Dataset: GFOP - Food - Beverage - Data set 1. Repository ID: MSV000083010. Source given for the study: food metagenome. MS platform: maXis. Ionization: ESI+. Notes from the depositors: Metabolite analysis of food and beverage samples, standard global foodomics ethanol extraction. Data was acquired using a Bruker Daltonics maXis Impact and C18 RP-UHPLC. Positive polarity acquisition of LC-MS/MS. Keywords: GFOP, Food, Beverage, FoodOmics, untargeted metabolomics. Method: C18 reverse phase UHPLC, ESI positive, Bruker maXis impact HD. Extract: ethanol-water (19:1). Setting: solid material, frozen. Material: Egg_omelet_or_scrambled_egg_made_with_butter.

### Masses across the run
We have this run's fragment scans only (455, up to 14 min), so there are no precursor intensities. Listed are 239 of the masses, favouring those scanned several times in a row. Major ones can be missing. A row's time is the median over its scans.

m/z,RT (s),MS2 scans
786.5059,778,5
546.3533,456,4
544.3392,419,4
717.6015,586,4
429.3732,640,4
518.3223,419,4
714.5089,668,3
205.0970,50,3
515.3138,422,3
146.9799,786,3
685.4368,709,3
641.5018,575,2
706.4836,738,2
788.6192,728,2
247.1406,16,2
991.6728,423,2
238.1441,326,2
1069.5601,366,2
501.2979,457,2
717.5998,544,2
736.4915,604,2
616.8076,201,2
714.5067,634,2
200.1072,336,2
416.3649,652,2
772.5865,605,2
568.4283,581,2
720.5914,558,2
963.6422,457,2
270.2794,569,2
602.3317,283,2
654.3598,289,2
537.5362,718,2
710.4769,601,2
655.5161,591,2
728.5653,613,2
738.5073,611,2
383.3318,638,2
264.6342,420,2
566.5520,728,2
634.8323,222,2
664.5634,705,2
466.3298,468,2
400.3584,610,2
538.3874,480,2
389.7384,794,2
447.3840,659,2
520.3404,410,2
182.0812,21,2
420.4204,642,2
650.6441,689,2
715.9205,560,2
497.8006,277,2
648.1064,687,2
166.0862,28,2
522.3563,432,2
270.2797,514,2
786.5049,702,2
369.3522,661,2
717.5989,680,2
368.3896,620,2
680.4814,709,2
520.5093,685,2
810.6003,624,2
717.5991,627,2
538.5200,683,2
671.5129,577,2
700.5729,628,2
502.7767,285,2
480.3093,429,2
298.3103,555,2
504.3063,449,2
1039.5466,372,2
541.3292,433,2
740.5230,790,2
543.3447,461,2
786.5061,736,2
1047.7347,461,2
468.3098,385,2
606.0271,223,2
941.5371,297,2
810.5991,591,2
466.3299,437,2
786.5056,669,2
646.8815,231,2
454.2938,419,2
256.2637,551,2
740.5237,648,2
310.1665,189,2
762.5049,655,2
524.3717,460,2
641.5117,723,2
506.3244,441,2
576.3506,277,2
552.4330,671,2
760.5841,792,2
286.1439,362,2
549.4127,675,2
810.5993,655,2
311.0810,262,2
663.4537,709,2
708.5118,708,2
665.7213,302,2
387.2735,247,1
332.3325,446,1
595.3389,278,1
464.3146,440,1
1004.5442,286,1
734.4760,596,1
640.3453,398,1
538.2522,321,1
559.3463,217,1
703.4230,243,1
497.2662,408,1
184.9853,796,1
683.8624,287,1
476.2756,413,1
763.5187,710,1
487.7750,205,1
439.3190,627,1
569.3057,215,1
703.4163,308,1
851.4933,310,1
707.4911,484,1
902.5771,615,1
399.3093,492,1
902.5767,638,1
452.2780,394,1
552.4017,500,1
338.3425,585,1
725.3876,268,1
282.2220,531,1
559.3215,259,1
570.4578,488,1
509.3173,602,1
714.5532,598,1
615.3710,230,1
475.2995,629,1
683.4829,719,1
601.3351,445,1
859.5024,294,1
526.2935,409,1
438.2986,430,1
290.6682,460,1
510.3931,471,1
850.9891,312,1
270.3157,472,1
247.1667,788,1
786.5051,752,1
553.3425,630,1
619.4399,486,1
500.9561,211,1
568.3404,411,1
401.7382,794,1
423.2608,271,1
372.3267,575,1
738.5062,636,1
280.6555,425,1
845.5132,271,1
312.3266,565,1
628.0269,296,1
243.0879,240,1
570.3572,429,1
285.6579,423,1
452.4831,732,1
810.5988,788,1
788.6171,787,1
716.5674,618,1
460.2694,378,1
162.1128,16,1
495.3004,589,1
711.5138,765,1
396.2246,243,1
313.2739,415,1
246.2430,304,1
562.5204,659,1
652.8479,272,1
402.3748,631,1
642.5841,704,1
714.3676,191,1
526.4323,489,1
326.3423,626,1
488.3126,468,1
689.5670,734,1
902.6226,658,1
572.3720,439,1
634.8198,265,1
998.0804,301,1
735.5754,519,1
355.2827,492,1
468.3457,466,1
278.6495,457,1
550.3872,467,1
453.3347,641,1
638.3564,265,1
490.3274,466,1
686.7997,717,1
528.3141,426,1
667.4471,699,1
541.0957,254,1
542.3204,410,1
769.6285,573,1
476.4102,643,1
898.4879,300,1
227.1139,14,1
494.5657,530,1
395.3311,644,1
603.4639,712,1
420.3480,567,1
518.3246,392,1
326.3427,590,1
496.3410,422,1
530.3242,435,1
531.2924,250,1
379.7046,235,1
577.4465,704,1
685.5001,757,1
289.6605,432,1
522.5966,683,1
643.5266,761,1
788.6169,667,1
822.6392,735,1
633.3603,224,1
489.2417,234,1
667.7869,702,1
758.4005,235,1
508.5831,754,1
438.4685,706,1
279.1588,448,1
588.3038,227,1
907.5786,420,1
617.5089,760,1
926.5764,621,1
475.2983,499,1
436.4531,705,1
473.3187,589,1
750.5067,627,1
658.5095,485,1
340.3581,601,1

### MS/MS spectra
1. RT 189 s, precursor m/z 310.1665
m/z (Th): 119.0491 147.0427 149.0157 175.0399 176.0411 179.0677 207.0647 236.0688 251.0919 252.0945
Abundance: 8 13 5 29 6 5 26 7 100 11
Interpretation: Level 2: Sinapine | C16H24NO5 | [M]+ | COc1cc(C=CC(=O)OCC[N+](C)(C)C)cc(OC)c1O. (Cinnamic acids and derivatives).
Peak formulas, by exact mass:
- 251.0919: C13H15O5+ (*CCOC(=O)C=Cc1cc(OC)c(O)c(OC)c1)
- 207.0647: C11H11O4+ (*C(=O)C=Cc1cc(OC)c(O)c(OC)c1)
- 119.0491: C8H7O+

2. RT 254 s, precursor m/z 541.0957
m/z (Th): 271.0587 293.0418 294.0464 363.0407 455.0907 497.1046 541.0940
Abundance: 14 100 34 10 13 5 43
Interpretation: Likely Malonylgenistin, O=C(O)CC(=O)OCC1OC(Oc2cc(O)c3c(=O)c(-c4ccc(O)cc4)coc3c2)C(O)C(O)C1O or a close isomer (C24H22O13, [M+Na]+). Estimated probability 0.75.
Peak formulas, by exact mass:
- 541.0940: C24H22NaO13+ (precursor)
- 497.1046: C23H22NaO11+ (CO2 lost)
- 293.0418: C15H10NaO5+
Candidates for C24H22O13 [M+Na]+, with the chance of each:
- Malonylgenistin, O=C(O)CC(=O)OCC1OC(Oc2cc(O)c3c(=O)c(-c4ccc(O)cc4)coc3c2)C(O)C(O)C1O, p=23%
- O=C(O)CC(=O)OCC1OC(Oc2cc(O)c3c(=O)cc(-c4ccc(O)cc4)oc3c2)C(O)C(O)C1O, p=16%
- none of these, p=61%

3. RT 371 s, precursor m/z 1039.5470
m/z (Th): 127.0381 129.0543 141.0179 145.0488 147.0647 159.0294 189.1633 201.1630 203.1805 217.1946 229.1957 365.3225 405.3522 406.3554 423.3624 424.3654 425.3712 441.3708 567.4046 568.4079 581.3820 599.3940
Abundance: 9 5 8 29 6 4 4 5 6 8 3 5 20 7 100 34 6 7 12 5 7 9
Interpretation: Likely 3-Rha(1-2)Ara(1-2)GluA-22-DDMP Soyasaponenol B (NMR), CC1=C(O)C(=O)CC(OC2CC(C)(C)CC3C4=CCC5C6(C)CCC(OC7OC(C(=O)O)C(O)C(O)C7OC7OCC(O)C(O)C7OC7OC(C)C(O)C(O)C7O)C(C)(CO)C6CCC5(C)C4(C)CCC23C)O1 or a close isomer (C53H82O20, [M+H]+). Estimated probability 0.80. Class: Organooxygen compounds.
Peak formulas, by exact mass:
- 599.3940: C36H55O7+
- 581.3820: C36H53O6+
- 441.3708: C30H49O2+
- 423.3624: C30H47O+
- 405.3522: C30H45+
- 217.1946: C16H25+
- 201.1630: C15H21+
- 189.1633: C14H21+
- 159.0294: C6H7O5+
- 147.0647: C6H11O4+
- 145.0488: C6H9O4+
- 141.0179: C6H5O4+
- 129.0543: C6H9O3+
- 127.0381: C6H7O3+

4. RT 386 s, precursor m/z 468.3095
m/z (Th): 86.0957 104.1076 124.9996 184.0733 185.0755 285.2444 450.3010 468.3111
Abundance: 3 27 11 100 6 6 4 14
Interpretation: Lipid: LPC 14:0 (C22H46NO7P, [M+H]+). Branching and the place of the chain on the backbone are not determined.
Peak formulas, by exact mass:
- 468.3111: C22H47NO7P+ (precursor)
- 184.0733: C5H15NO4P+
- 124.9996: C2H6O4P+
- 104.1076: C5H14NO+

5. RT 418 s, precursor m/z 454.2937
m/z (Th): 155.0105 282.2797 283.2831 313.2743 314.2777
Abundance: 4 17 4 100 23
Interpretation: LPE 16:0, C21H44NO7P, [M+H]+; lysophosphatidylethanolamine by its class-specific fragments.
Peak formulas, by exact mass:
- 313.2743: C19H37O3+
- 282.2797: C18H36NO+
- 155.0105: C3H8O5P+

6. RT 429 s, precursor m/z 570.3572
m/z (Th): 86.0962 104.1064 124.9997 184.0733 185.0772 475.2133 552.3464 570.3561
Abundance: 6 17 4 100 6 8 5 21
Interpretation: LPC 22:5, C30H52NO7P, [M+H]+; lysophosphatidylcholine by its class-specific fragments. The chain is known only by its carbons and double bonds.
Peak formulas, by exact mass:
- 570.3561: C30H53NO7P+ (precursor)
- 552.3464: C30H51NO6P+ (H2O lost)
- 184.0733: C5H15NO4P+
- 124.9997: C2H6O4P+
- 104.1064: C5H14NO+
- 86.0962: C5H12N+

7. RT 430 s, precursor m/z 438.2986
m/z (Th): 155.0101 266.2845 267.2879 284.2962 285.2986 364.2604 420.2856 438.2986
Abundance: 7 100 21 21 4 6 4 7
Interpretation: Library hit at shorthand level: LPE O-16:1 | C21H44NO6P | [M+H]+. (ether lysophosphatidylethanolamine).
Peak formulas, by exact mass:
- 438.2986: C21H45NO6P+ (precursor)
- 420.2856: C21H43NO5P+ (H2O lost)
- 364.2604: C18H39NO4P+ (C3H6O2 lost)
- 266.2845: C18H36N+
- 155.0101: C3H8O5P+

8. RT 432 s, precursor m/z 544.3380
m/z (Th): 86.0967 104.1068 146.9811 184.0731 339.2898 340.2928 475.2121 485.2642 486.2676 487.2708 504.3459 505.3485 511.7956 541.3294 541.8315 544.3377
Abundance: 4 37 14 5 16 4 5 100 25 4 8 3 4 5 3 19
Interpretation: C26H52NO7P, [M+Na]+: LPC 18:1 or an isomer (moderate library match). Belongs to lysophosphatidylcholine.
Peak formulas, by exact mass:
- 485.2642: C23H43NaO7P+ (C3H9N lost)
- 339.2898: C21H39O3+
- 146.9811: C2H5NaO4P+
- 104.1068: C5H14NO+
- 86.0967: C5H12N+

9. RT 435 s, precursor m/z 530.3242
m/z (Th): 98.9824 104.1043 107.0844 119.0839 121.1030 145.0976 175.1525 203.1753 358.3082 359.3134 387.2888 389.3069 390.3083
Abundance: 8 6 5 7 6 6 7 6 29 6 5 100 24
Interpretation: Fragments are those of a lysophosphatidylethanolamine. Mass fits LPE 22:4, C27H48NO7P, as [M+H]+.
Peak formulas, by exact mass:
- 387.2888: C25H39O3+

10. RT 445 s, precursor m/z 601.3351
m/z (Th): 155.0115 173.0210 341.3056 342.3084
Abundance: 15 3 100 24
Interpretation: Probably LPI 18:0, C27H53O12P, as [M+H]+. Estimated probability 0.78.
Peak formulas, by exact mass:
- 341.3056: C21H41O3+

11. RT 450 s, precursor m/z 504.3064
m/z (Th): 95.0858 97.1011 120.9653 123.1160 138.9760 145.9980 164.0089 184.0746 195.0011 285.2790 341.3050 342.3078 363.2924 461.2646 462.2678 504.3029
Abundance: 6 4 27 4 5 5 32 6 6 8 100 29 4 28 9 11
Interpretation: Probably LPE 18:0, C23H48NO7P, as [M+Na]+. Estimated probability 0.76.
Peak formulas, by exact mass:
- 504.3029: C23H48NNaO7P+ (precursor)
- 461.2646: C21H43NaO7P+ (C2H5N lost)
- 341.3050: C21H41O3+
- 285.2790: C18H37O2+
- 184.0746: C12H10NO+
- 164.0089: C2H8NNaO4P+
- 145.9980: C2H6NNaO3P+
- 123.1160: C9H15+
- 95.0858: C7H11+

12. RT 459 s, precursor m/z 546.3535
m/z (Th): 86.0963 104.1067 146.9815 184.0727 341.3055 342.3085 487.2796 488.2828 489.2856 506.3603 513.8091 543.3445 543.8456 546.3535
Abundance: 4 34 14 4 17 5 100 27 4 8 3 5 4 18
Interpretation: Level 3: C26H54NO7P | [M+Na]+ | LPC 18:0 or isomer.
Peak formulas, by exact mass:
- 487.2796: C23H45NaO7P+ (C3H9N lost)
- 341.3055: C21H41O3+
- 146.9815: C2H5NaO4P+
- 104.1067: C5H14NO+
- 86.0963: C5H12N+

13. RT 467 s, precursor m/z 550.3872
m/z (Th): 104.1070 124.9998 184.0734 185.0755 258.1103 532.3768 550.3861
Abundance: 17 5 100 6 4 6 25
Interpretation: LPC 20:1, C28H56NO7P, [M+H]+; lysophosphatidylcholine by its class-specific fragments.
Peak formulas, by exact mass:
- 550.3861: C28H57NO7P+ (precursor)
- 532.3768: C28H55NO6P+ (H2O lost)
- 184.0734: C5H15NO4P+
- 124.9998: C2H6O4P+
- 104.1070: C5H14NO+

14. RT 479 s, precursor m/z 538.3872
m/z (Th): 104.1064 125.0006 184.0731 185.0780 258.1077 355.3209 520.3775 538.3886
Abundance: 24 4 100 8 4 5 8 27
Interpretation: [M+H]+ of LPC 19:0, C27H56NO7P (rule-based lipid annotation). The spectrum gives chain length, not branching or attachment site.
Peak formulas, by exact mass:
- 538.3886: C27H57NO7P+ (precursor)
- 520.3775: C27H55NO6P+ (H2O lost)
- 355.3209: C22H43O3+
- 184.0731: C5H15NO4P+
- 125.0006: C2H6O4P+
- 104.1064: C5H14NO+

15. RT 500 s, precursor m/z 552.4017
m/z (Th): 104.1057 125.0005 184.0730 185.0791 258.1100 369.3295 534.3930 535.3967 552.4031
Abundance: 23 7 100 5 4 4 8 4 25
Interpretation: LPC 20:0, C28H58NO7P, [M+H]+; lysophosphatidylcholine by its class-specific fragments.
Peak formulas, by exact mass:
- 552.4031: C28H59NO7P+ (precursor)
- 534.3930: C28H57NO6P+ (H2O lost)
- 184.0730: C5H15NO4P+
- 125.0005: C2H6O4P+

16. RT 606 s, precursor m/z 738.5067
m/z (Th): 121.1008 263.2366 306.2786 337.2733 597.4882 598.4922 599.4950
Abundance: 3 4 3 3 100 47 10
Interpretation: Level 3: PE 36:5 | C41H72NO8P | [M+H]+.
Peak formulas, by exact mass:
- 597.4882: C39H65O4+

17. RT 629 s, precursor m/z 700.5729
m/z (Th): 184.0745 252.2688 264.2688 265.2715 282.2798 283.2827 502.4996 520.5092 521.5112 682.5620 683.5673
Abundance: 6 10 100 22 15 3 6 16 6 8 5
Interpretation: hexosylceramide; HexCer 18:1;O2/16:0; C40H77NO8; [M+H]+. Double-bond positions are not determined.
Peak formulas, by exact mass:
- 682.5620: C40H76NO7+ (H2O lost)
- 520.5092: C34H66NO2+
- 502.4996: C34H64NO+
- 282.2798: C18H36NO+
- 264.2688: C18H34N+
- 252.2688: C17H34N+

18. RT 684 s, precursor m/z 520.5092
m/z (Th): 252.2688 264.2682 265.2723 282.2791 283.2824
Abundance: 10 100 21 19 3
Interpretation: Level 3: Cer 18:1;O2/16:0 | C34H67NO3 | [M+H-H2O]+.
Peak formulas, by exact mass:
- 282.2791: C18H36NO+
- 264.2682: C18H34N+
- 252.2688: C17H34N+

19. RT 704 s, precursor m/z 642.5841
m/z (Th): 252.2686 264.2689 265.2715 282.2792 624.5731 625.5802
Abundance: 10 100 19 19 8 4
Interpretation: Tentatively the lipid Cer 42:5;O2 (C42H75NO3, [M+H]+). Estimated probability 0.56.
Peak formulas, by exact mass:
- 624.5731: C42H74NO2+ (H2O lost)
- 282.2792: C18H36NO+
- 264.2689: C18H34N+
- 252.2686: C17H34N+

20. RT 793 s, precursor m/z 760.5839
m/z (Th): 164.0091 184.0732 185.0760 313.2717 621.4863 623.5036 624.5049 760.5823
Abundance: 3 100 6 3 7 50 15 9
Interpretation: Fragments are those of a phosphatidylcholine. Mass fits PC 34:1, C42H82NO8P, as [M+H]+.
Peak formulas, by exact mass:
- 760.5823: C42H83NO8P+ (precursor)
- 623.5036: C41H67O4+
- 621.4863: C34H70O7P+
- 184.0732: C5H15NO4P+

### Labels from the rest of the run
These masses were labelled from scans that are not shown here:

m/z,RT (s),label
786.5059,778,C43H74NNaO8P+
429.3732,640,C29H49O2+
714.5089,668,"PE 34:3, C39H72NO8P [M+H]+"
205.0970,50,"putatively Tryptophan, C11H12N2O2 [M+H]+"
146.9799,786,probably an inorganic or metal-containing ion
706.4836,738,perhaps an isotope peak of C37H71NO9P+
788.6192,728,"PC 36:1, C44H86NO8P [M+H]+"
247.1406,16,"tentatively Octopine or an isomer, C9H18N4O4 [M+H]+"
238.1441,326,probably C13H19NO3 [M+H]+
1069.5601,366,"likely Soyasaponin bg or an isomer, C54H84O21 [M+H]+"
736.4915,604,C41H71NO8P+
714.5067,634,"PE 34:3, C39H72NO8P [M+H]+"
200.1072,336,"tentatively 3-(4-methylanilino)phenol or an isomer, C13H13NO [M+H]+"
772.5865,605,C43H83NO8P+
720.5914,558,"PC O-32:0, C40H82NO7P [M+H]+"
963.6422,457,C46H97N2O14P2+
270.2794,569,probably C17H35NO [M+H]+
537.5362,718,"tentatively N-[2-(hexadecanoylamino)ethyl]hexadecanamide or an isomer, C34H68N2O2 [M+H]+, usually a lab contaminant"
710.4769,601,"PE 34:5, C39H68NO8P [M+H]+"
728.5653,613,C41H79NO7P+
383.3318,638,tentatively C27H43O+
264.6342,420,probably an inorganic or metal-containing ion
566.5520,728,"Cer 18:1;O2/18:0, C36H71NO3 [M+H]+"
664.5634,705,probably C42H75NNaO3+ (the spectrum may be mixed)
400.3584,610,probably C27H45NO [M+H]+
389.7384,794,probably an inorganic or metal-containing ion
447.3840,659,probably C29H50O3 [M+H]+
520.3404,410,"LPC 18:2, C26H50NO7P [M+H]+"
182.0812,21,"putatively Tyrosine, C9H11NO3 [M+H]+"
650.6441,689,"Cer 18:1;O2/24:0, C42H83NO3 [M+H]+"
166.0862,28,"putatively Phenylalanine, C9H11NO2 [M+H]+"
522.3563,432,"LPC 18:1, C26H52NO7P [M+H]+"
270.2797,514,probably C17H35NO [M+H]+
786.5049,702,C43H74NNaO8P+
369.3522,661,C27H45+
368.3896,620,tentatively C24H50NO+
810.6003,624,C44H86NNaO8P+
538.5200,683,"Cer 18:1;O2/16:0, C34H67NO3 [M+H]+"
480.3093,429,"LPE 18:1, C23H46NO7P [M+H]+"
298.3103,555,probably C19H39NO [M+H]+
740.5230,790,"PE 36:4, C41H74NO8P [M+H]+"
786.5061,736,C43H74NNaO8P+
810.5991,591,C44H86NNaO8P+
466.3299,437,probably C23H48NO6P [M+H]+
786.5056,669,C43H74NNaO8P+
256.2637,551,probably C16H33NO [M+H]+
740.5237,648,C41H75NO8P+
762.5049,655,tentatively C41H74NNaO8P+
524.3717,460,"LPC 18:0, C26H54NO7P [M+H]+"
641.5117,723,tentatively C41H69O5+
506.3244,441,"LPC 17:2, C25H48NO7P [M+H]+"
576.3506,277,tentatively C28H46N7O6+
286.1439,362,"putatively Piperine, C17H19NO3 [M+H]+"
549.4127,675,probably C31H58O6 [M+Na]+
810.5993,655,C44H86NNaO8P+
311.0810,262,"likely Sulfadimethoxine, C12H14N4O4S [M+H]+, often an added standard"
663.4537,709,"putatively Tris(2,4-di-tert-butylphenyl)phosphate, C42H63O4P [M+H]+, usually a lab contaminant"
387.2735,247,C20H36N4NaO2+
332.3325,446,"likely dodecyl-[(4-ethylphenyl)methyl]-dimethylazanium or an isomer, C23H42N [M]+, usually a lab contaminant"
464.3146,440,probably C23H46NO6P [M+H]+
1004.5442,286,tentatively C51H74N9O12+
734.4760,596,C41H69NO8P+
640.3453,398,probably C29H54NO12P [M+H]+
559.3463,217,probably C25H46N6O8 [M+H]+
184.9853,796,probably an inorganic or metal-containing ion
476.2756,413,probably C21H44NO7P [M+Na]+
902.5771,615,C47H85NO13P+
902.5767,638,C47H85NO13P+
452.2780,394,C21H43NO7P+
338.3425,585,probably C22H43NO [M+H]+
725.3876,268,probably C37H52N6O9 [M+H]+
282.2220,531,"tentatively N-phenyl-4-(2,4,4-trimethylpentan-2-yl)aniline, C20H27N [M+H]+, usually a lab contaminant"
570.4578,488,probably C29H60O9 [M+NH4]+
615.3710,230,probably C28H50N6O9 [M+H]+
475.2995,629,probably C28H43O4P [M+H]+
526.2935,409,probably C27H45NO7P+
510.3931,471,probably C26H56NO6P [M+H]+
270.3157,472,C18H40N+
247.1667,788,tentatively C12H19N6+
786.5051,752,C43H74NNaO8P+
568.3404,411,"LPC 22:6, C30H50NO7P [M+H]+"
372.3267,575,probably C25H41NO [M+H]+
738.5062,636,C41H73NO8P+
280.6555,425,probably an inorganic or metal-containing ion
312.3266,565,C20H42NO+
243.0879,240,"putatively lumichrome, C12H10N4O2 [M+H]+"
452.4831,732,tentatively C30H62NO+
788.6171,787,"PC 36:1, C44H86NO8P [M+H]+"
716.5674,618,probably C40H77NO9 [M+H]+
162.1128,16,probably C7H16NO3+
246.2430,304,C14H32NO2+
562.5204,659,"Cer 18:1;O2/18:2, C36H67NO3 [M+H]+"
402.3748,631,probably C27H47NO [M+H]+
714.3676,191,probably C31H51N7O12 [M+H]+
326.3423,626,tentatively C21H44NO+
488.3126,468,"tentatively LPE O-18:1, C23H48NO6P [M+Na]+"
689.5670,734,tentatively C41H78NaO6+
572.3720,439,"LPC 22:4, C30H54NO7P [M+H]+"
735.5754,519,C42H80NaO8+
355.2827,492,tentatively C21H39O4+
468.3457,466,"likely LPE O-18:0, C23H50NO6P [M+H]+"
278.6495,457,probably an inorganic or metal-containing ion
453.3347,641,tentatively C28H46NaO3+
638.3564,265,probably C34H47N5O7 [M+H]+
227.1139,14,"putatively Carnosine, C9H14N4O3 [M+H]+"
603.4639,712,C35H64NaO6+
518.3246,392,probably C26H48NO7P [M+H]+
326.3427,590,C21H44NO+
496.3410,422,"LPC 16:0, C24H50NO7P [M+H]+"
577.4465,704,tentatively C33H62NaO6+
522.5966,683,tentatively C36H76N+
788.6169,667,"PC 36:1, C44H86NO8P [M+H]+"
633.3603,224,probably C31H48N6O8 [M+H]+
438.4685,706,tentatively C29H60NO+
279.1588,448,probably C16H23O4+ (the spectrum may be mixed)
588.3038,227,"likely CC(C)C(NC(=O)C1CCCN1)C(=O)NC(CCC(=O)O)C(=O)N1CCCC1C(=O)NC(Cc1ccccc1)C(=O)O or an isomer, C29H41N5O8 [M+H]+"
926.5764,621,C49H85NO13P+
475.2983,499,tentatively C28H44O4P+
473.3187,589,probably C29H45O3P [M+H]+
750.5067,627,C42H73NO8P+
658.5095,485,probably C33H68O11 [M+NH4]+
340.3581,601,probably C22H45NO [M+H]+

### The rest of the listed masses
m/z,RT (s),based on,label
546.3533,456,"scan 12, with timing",probably [M+Na]+ of the molecule that gives 524.3717 (LPC 18:0)
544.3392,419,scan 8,"tentatively LPC 18:1 or an isomer, C26H52NO7P [M+Na]+"
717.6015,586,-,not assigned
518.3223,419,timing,probably [M+Na]+ of the molecule that gives 496.3410 (LPC 16:0)
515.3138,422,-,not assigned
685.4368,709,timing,"probably [M+Na]+ of the molecule that gives 663.4537 (putatively Tris(2,4-di-tert-butylphenyl)phosphate), usually a lab contaminant"
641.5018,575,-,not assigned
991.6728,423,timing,probably [2M+H]+ of the molecule that gives 496.3410 (LPC 16:0)
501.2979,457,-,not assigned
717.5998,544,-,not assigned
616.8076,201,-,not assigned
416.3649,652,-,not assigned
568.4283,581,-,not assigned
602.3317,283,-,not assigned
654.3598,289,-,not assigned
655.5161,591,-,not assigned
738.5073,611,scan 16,"PE 36:5, C41H72NO8P [M+H]+"
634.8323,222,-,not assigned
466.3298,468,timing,probably [M+H]+ of the molecule that gives 488.3126 (tentatively LPE O-18:1)
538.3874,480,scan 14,"LPC 19:0, C27H56NO7P [M+H]+"
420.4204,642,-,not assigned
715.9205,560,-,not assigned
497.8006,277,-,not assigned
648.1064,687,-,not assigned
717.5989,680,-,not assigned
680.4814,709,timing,"probably [M+NH4]+ of the molecule that gives 663.4537 (putatively Tris(2,4-di-tert-butylphenyl)phosphate), usually a lab contaminant"
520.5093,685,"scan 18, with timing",probably [M+H-H2O]+ of the molecule that gives 538.5200 (Cer 18:1;O2/16:0)
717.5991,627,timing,probably [M+NH4]+ of the molecule that gives 700.5729 (HexCer 18:1;O2/16:0)
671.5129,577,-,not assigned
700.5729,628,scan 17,"HexCer 18:1;O2/16:0, C40H77NO8 [M+H]+"
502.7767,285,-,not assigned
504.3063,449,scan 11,"likely LPE 18:0, C23H48NO7P [M+Na]+"
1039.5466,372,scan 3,"likely 3-Rha(1-2)Ara(1-2)GluA-22-DDMP Soyasaponenol B (NMR) or an isomer, C53H82O20 [M+H]+"
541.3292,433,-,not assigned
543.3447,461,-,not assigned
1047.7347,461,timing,probably [2M+H]+ of the molecule that gives 524.3717 (LPC 18:0)
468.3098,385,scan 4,"LPC 14:0, C22H46NO7P [M+H]+"
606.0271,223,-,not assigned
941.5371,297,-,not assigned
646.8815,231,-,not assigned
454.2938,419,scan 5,"LPE 16:0, C21H44NO7P [M+H]+"
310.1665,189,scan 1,"putatively Sinapine, C16H24NO5 [M]+"
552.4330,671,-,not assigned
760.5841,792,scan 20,"PC 34:1, C42H82NO8P [M+H]+"
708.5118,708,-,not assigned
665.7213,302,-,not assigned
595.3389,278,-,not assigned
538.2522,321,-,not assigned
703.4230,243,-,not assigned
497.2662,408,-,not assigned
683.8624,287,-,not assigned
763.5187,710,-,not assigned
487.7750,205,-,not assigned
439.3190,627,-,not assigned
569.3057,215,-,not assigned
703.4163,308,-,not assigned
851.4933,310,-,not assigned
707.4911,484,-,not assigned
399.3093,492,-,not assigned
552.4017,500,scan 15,"LPC 20:0, C28H58NO7P [M+H]+"
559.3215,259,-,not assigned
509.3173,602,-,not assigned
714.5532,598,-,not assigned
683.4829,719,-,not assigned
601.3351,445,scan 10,"likely LPI 18:0, C27H53O12P [M+H]+"
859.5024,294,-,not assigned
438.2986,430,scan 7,"putatively LPE O-16:1, C21H44NO6P [M+H]+"
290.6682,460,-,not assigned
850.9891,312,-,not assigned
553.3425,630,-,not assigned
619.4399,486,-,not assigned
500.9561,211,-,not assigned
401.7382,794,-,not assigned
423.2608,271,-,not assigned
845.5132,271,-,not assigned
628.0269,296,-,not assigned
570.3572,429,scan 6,"LPC 22:5, C30H52NO7P [M+H]+"
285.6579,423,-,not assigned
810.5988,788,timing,probably [M+Na]+ of the molecule that gives 788.6171 (PC 36:1)
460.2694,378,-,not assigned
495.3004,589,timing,probably [M+Na]+ of the molecule that gives 473.3187 (C29H45O3P)
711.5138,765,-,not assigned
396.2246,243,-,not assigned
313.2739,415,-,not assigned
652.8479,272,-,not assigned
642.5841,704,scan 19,"tentatively Cer 42:5;O2, C42H75NO3 [M+H]+"
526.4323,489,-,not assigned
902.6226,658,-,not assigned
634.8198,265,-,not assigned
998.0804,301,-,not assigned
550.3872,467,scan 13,"LPC 20:1, C28H56NO7P [M+H]+"
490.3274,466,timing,probably [M+Na]+ of the molecule that gives 468.3457 (likely LPE O-18:0)
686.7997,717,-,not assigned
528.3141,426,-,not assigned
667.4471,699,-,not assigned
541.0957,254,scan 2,"likely Malonylgenistin or an isomer, C24H22O13 [M+Na]+"
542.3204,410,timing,probably [M+Na]+ of the molecule that gives 520.3404 (LPC 18:2)
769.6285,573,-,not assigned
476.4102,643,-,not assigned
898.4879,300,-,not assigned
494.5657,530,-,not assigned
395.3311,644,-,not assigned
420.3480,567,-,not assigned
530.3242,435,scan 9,"LPE 22:4, C27H48NO7P [M+H]+"
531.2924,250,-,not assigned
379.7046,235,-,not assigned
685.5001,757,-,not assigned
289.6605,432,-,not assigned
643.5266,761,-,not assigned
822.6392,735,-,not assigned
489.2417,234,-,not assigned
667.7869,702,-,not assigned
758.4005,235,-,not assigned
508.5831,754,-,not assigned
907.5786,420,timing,probably [2M+H]+ of the molecule that gives 454.2938 (LPE 16:0)
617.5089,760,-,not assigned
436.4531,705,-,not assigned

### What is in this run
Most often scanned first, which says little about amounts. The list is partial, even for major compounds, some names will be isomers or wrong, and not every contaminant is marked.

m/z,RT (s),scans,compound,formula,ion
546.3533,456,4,LPC 18:0,C26H54NO7P,probably [M+Na]+
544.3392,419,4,tentatively LPC 18:1 or an isomer,C26H52NO7P,[M+Na]+
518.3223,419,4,LPC 16:0,C24H50NO7P,probably [M+Na]+
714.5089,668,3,PE 34:3,C39H72NO8P,[M+H]+
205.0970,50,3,putatively Tryptophan,C11H12N2O2,[M+H]+
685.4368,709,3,"putatively Tris(2,4-di-tert-butylphenyl)phosphate, usually a lab contaminant",C42H63O4P,probably [M+Na]+
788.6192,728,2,PC 36:1,C44H86NO8P,[M+H]+
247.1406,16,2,tentatively Octopine or an isomer,C9H18N4O4,[M+H]+
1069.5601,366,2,likely Soyasaponin bg or an isomer,C54H84O21,[M+H]+
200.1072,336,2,tentatively 3-(4-methylanilino)phenol or an isomer,C13H13NO,[M+H]+
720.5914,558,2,PC O-32:0,C40H82NO7P,[M+H]+
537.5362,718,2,"tentatively N-[2-(hexadecanoylamino)ethyl]hexadecanamide or an isomer, usually a lab contaminant",C34H68N2O2,[M+H]+
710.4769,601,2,PE 34:5,C39H68NO8P,[M+H]+
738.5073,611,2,PE 36:5,C41H72NO8P,[M+H]+
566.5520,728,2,Cer 18:1;O2/18:0,C36H71NO3,[M+H]+
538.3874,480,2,LPC 19:0,C27H56NO7P,[M+H]+
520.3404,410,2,LPC 18:2,C26H50NO7P,[M+H]+
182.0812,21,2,putatively Tyrosine,C9H11NO3,[M+H]+
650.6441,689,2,Cer 18:1;O2/24:0,C42H83NO3,[M+H]+
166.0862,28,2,putatively Phenylalanine,C9H11NO2,[M+H]+
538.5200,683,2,Cer 18:1;O2/16:0,C34H67NO3,[M+H]+
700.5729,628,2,HexCer 18:1;O2/16:0,C40H77NO8,[M+H]+
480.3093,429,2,LPE 18:1,C23H46NO7P,[M+H]+
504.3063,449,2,likely LPE 18:0,C23H48NO7P,[M+Na]+
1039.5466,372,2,likely 3-Rha(1-2)Ara(1-2)GluA-22-DDMP Soyasaponenol B (NMR) or an isomer,C53H82O20,[M+H]+
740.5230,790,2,PE 36:4,C41H74NO8P,[M+H]+
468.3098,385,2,LPC 14:0,C22H46NO7P,[M+H]+
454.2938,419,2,LPE 16:0,C21H44NO7P,[M+H]+
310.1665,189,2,putatively Sinapine,C16H24NO5,[M]+
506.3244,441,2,LPC 17:2,C25H48NO7P,[M+H]+
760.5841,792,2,PC 34:1,C42H82NO8P,[M+H]+
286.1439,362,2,putatively Piperine,C17H19NO3,[M+H]+
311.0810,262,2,"likely Sulfadimethoxine, often an added standard",C12H14N4O4S,[M+H]+
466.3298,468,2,tentatively LPE O-18:1,C23H48NO6P,probably [M+H]+
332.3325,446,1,"likely dodecyl-[(4-ethylphenyl)methyl]-dimethylazanium or an isomer, usually a lab contaminant",C23H42N,[M]+
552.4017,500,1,LPC 20:0,C28H58NO7P,[M+H]+
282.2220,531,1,"tentatively N-phenyl-4-(2,4,4-trimethylpentan-2-yl)aniline, usually a lab contaminant",C20H27N,[M+H]+
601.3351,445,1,likely LPI 18:0,C27H53O12P,[M+H]+
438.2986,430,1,putatively LPE O-16:1,C21H44NO6P,[M+H]+
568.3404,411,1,LPC 22:6,C30H50NO7P,[M+H]+
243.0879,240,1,putatively lumichrome,C12H10N4O2,[M+H]+
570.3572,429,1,LPC 22:5,C30H52NO7P,[M+H]+
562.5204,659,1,Cer 18:1;O2/18:2,C36H67NO3,[M+H]+
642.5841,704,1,tentatively Cer 42:5;O2,C42H75NO3,[M+H]+
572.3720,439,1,LPC 22:4,C30H54NO7P,[M+H]+
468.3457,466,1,likely LPE O-18:0,C23H50NO6P,[M+H]+
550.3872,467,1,LPC 20:1,C28H56NO7P,[M+H]+
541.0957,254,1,likely Malonylgenistin or an isomer,C24H22O13,[M+Na]+
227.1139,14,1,putatively Carnosine,C9H14N4O3,[M+H]+
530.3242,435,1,LPE 22:4,C27H48NO7P,[M+H]+
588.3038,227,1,likely CC(C)C(NC(=O)C1CCCN1)C(=O)NC(CCC(=O)O)C(=O)N1CCCC1C(=O)NC(Cc1ccccc1)C(=O)O or an isomer,C29H41N5O8,[M+H]+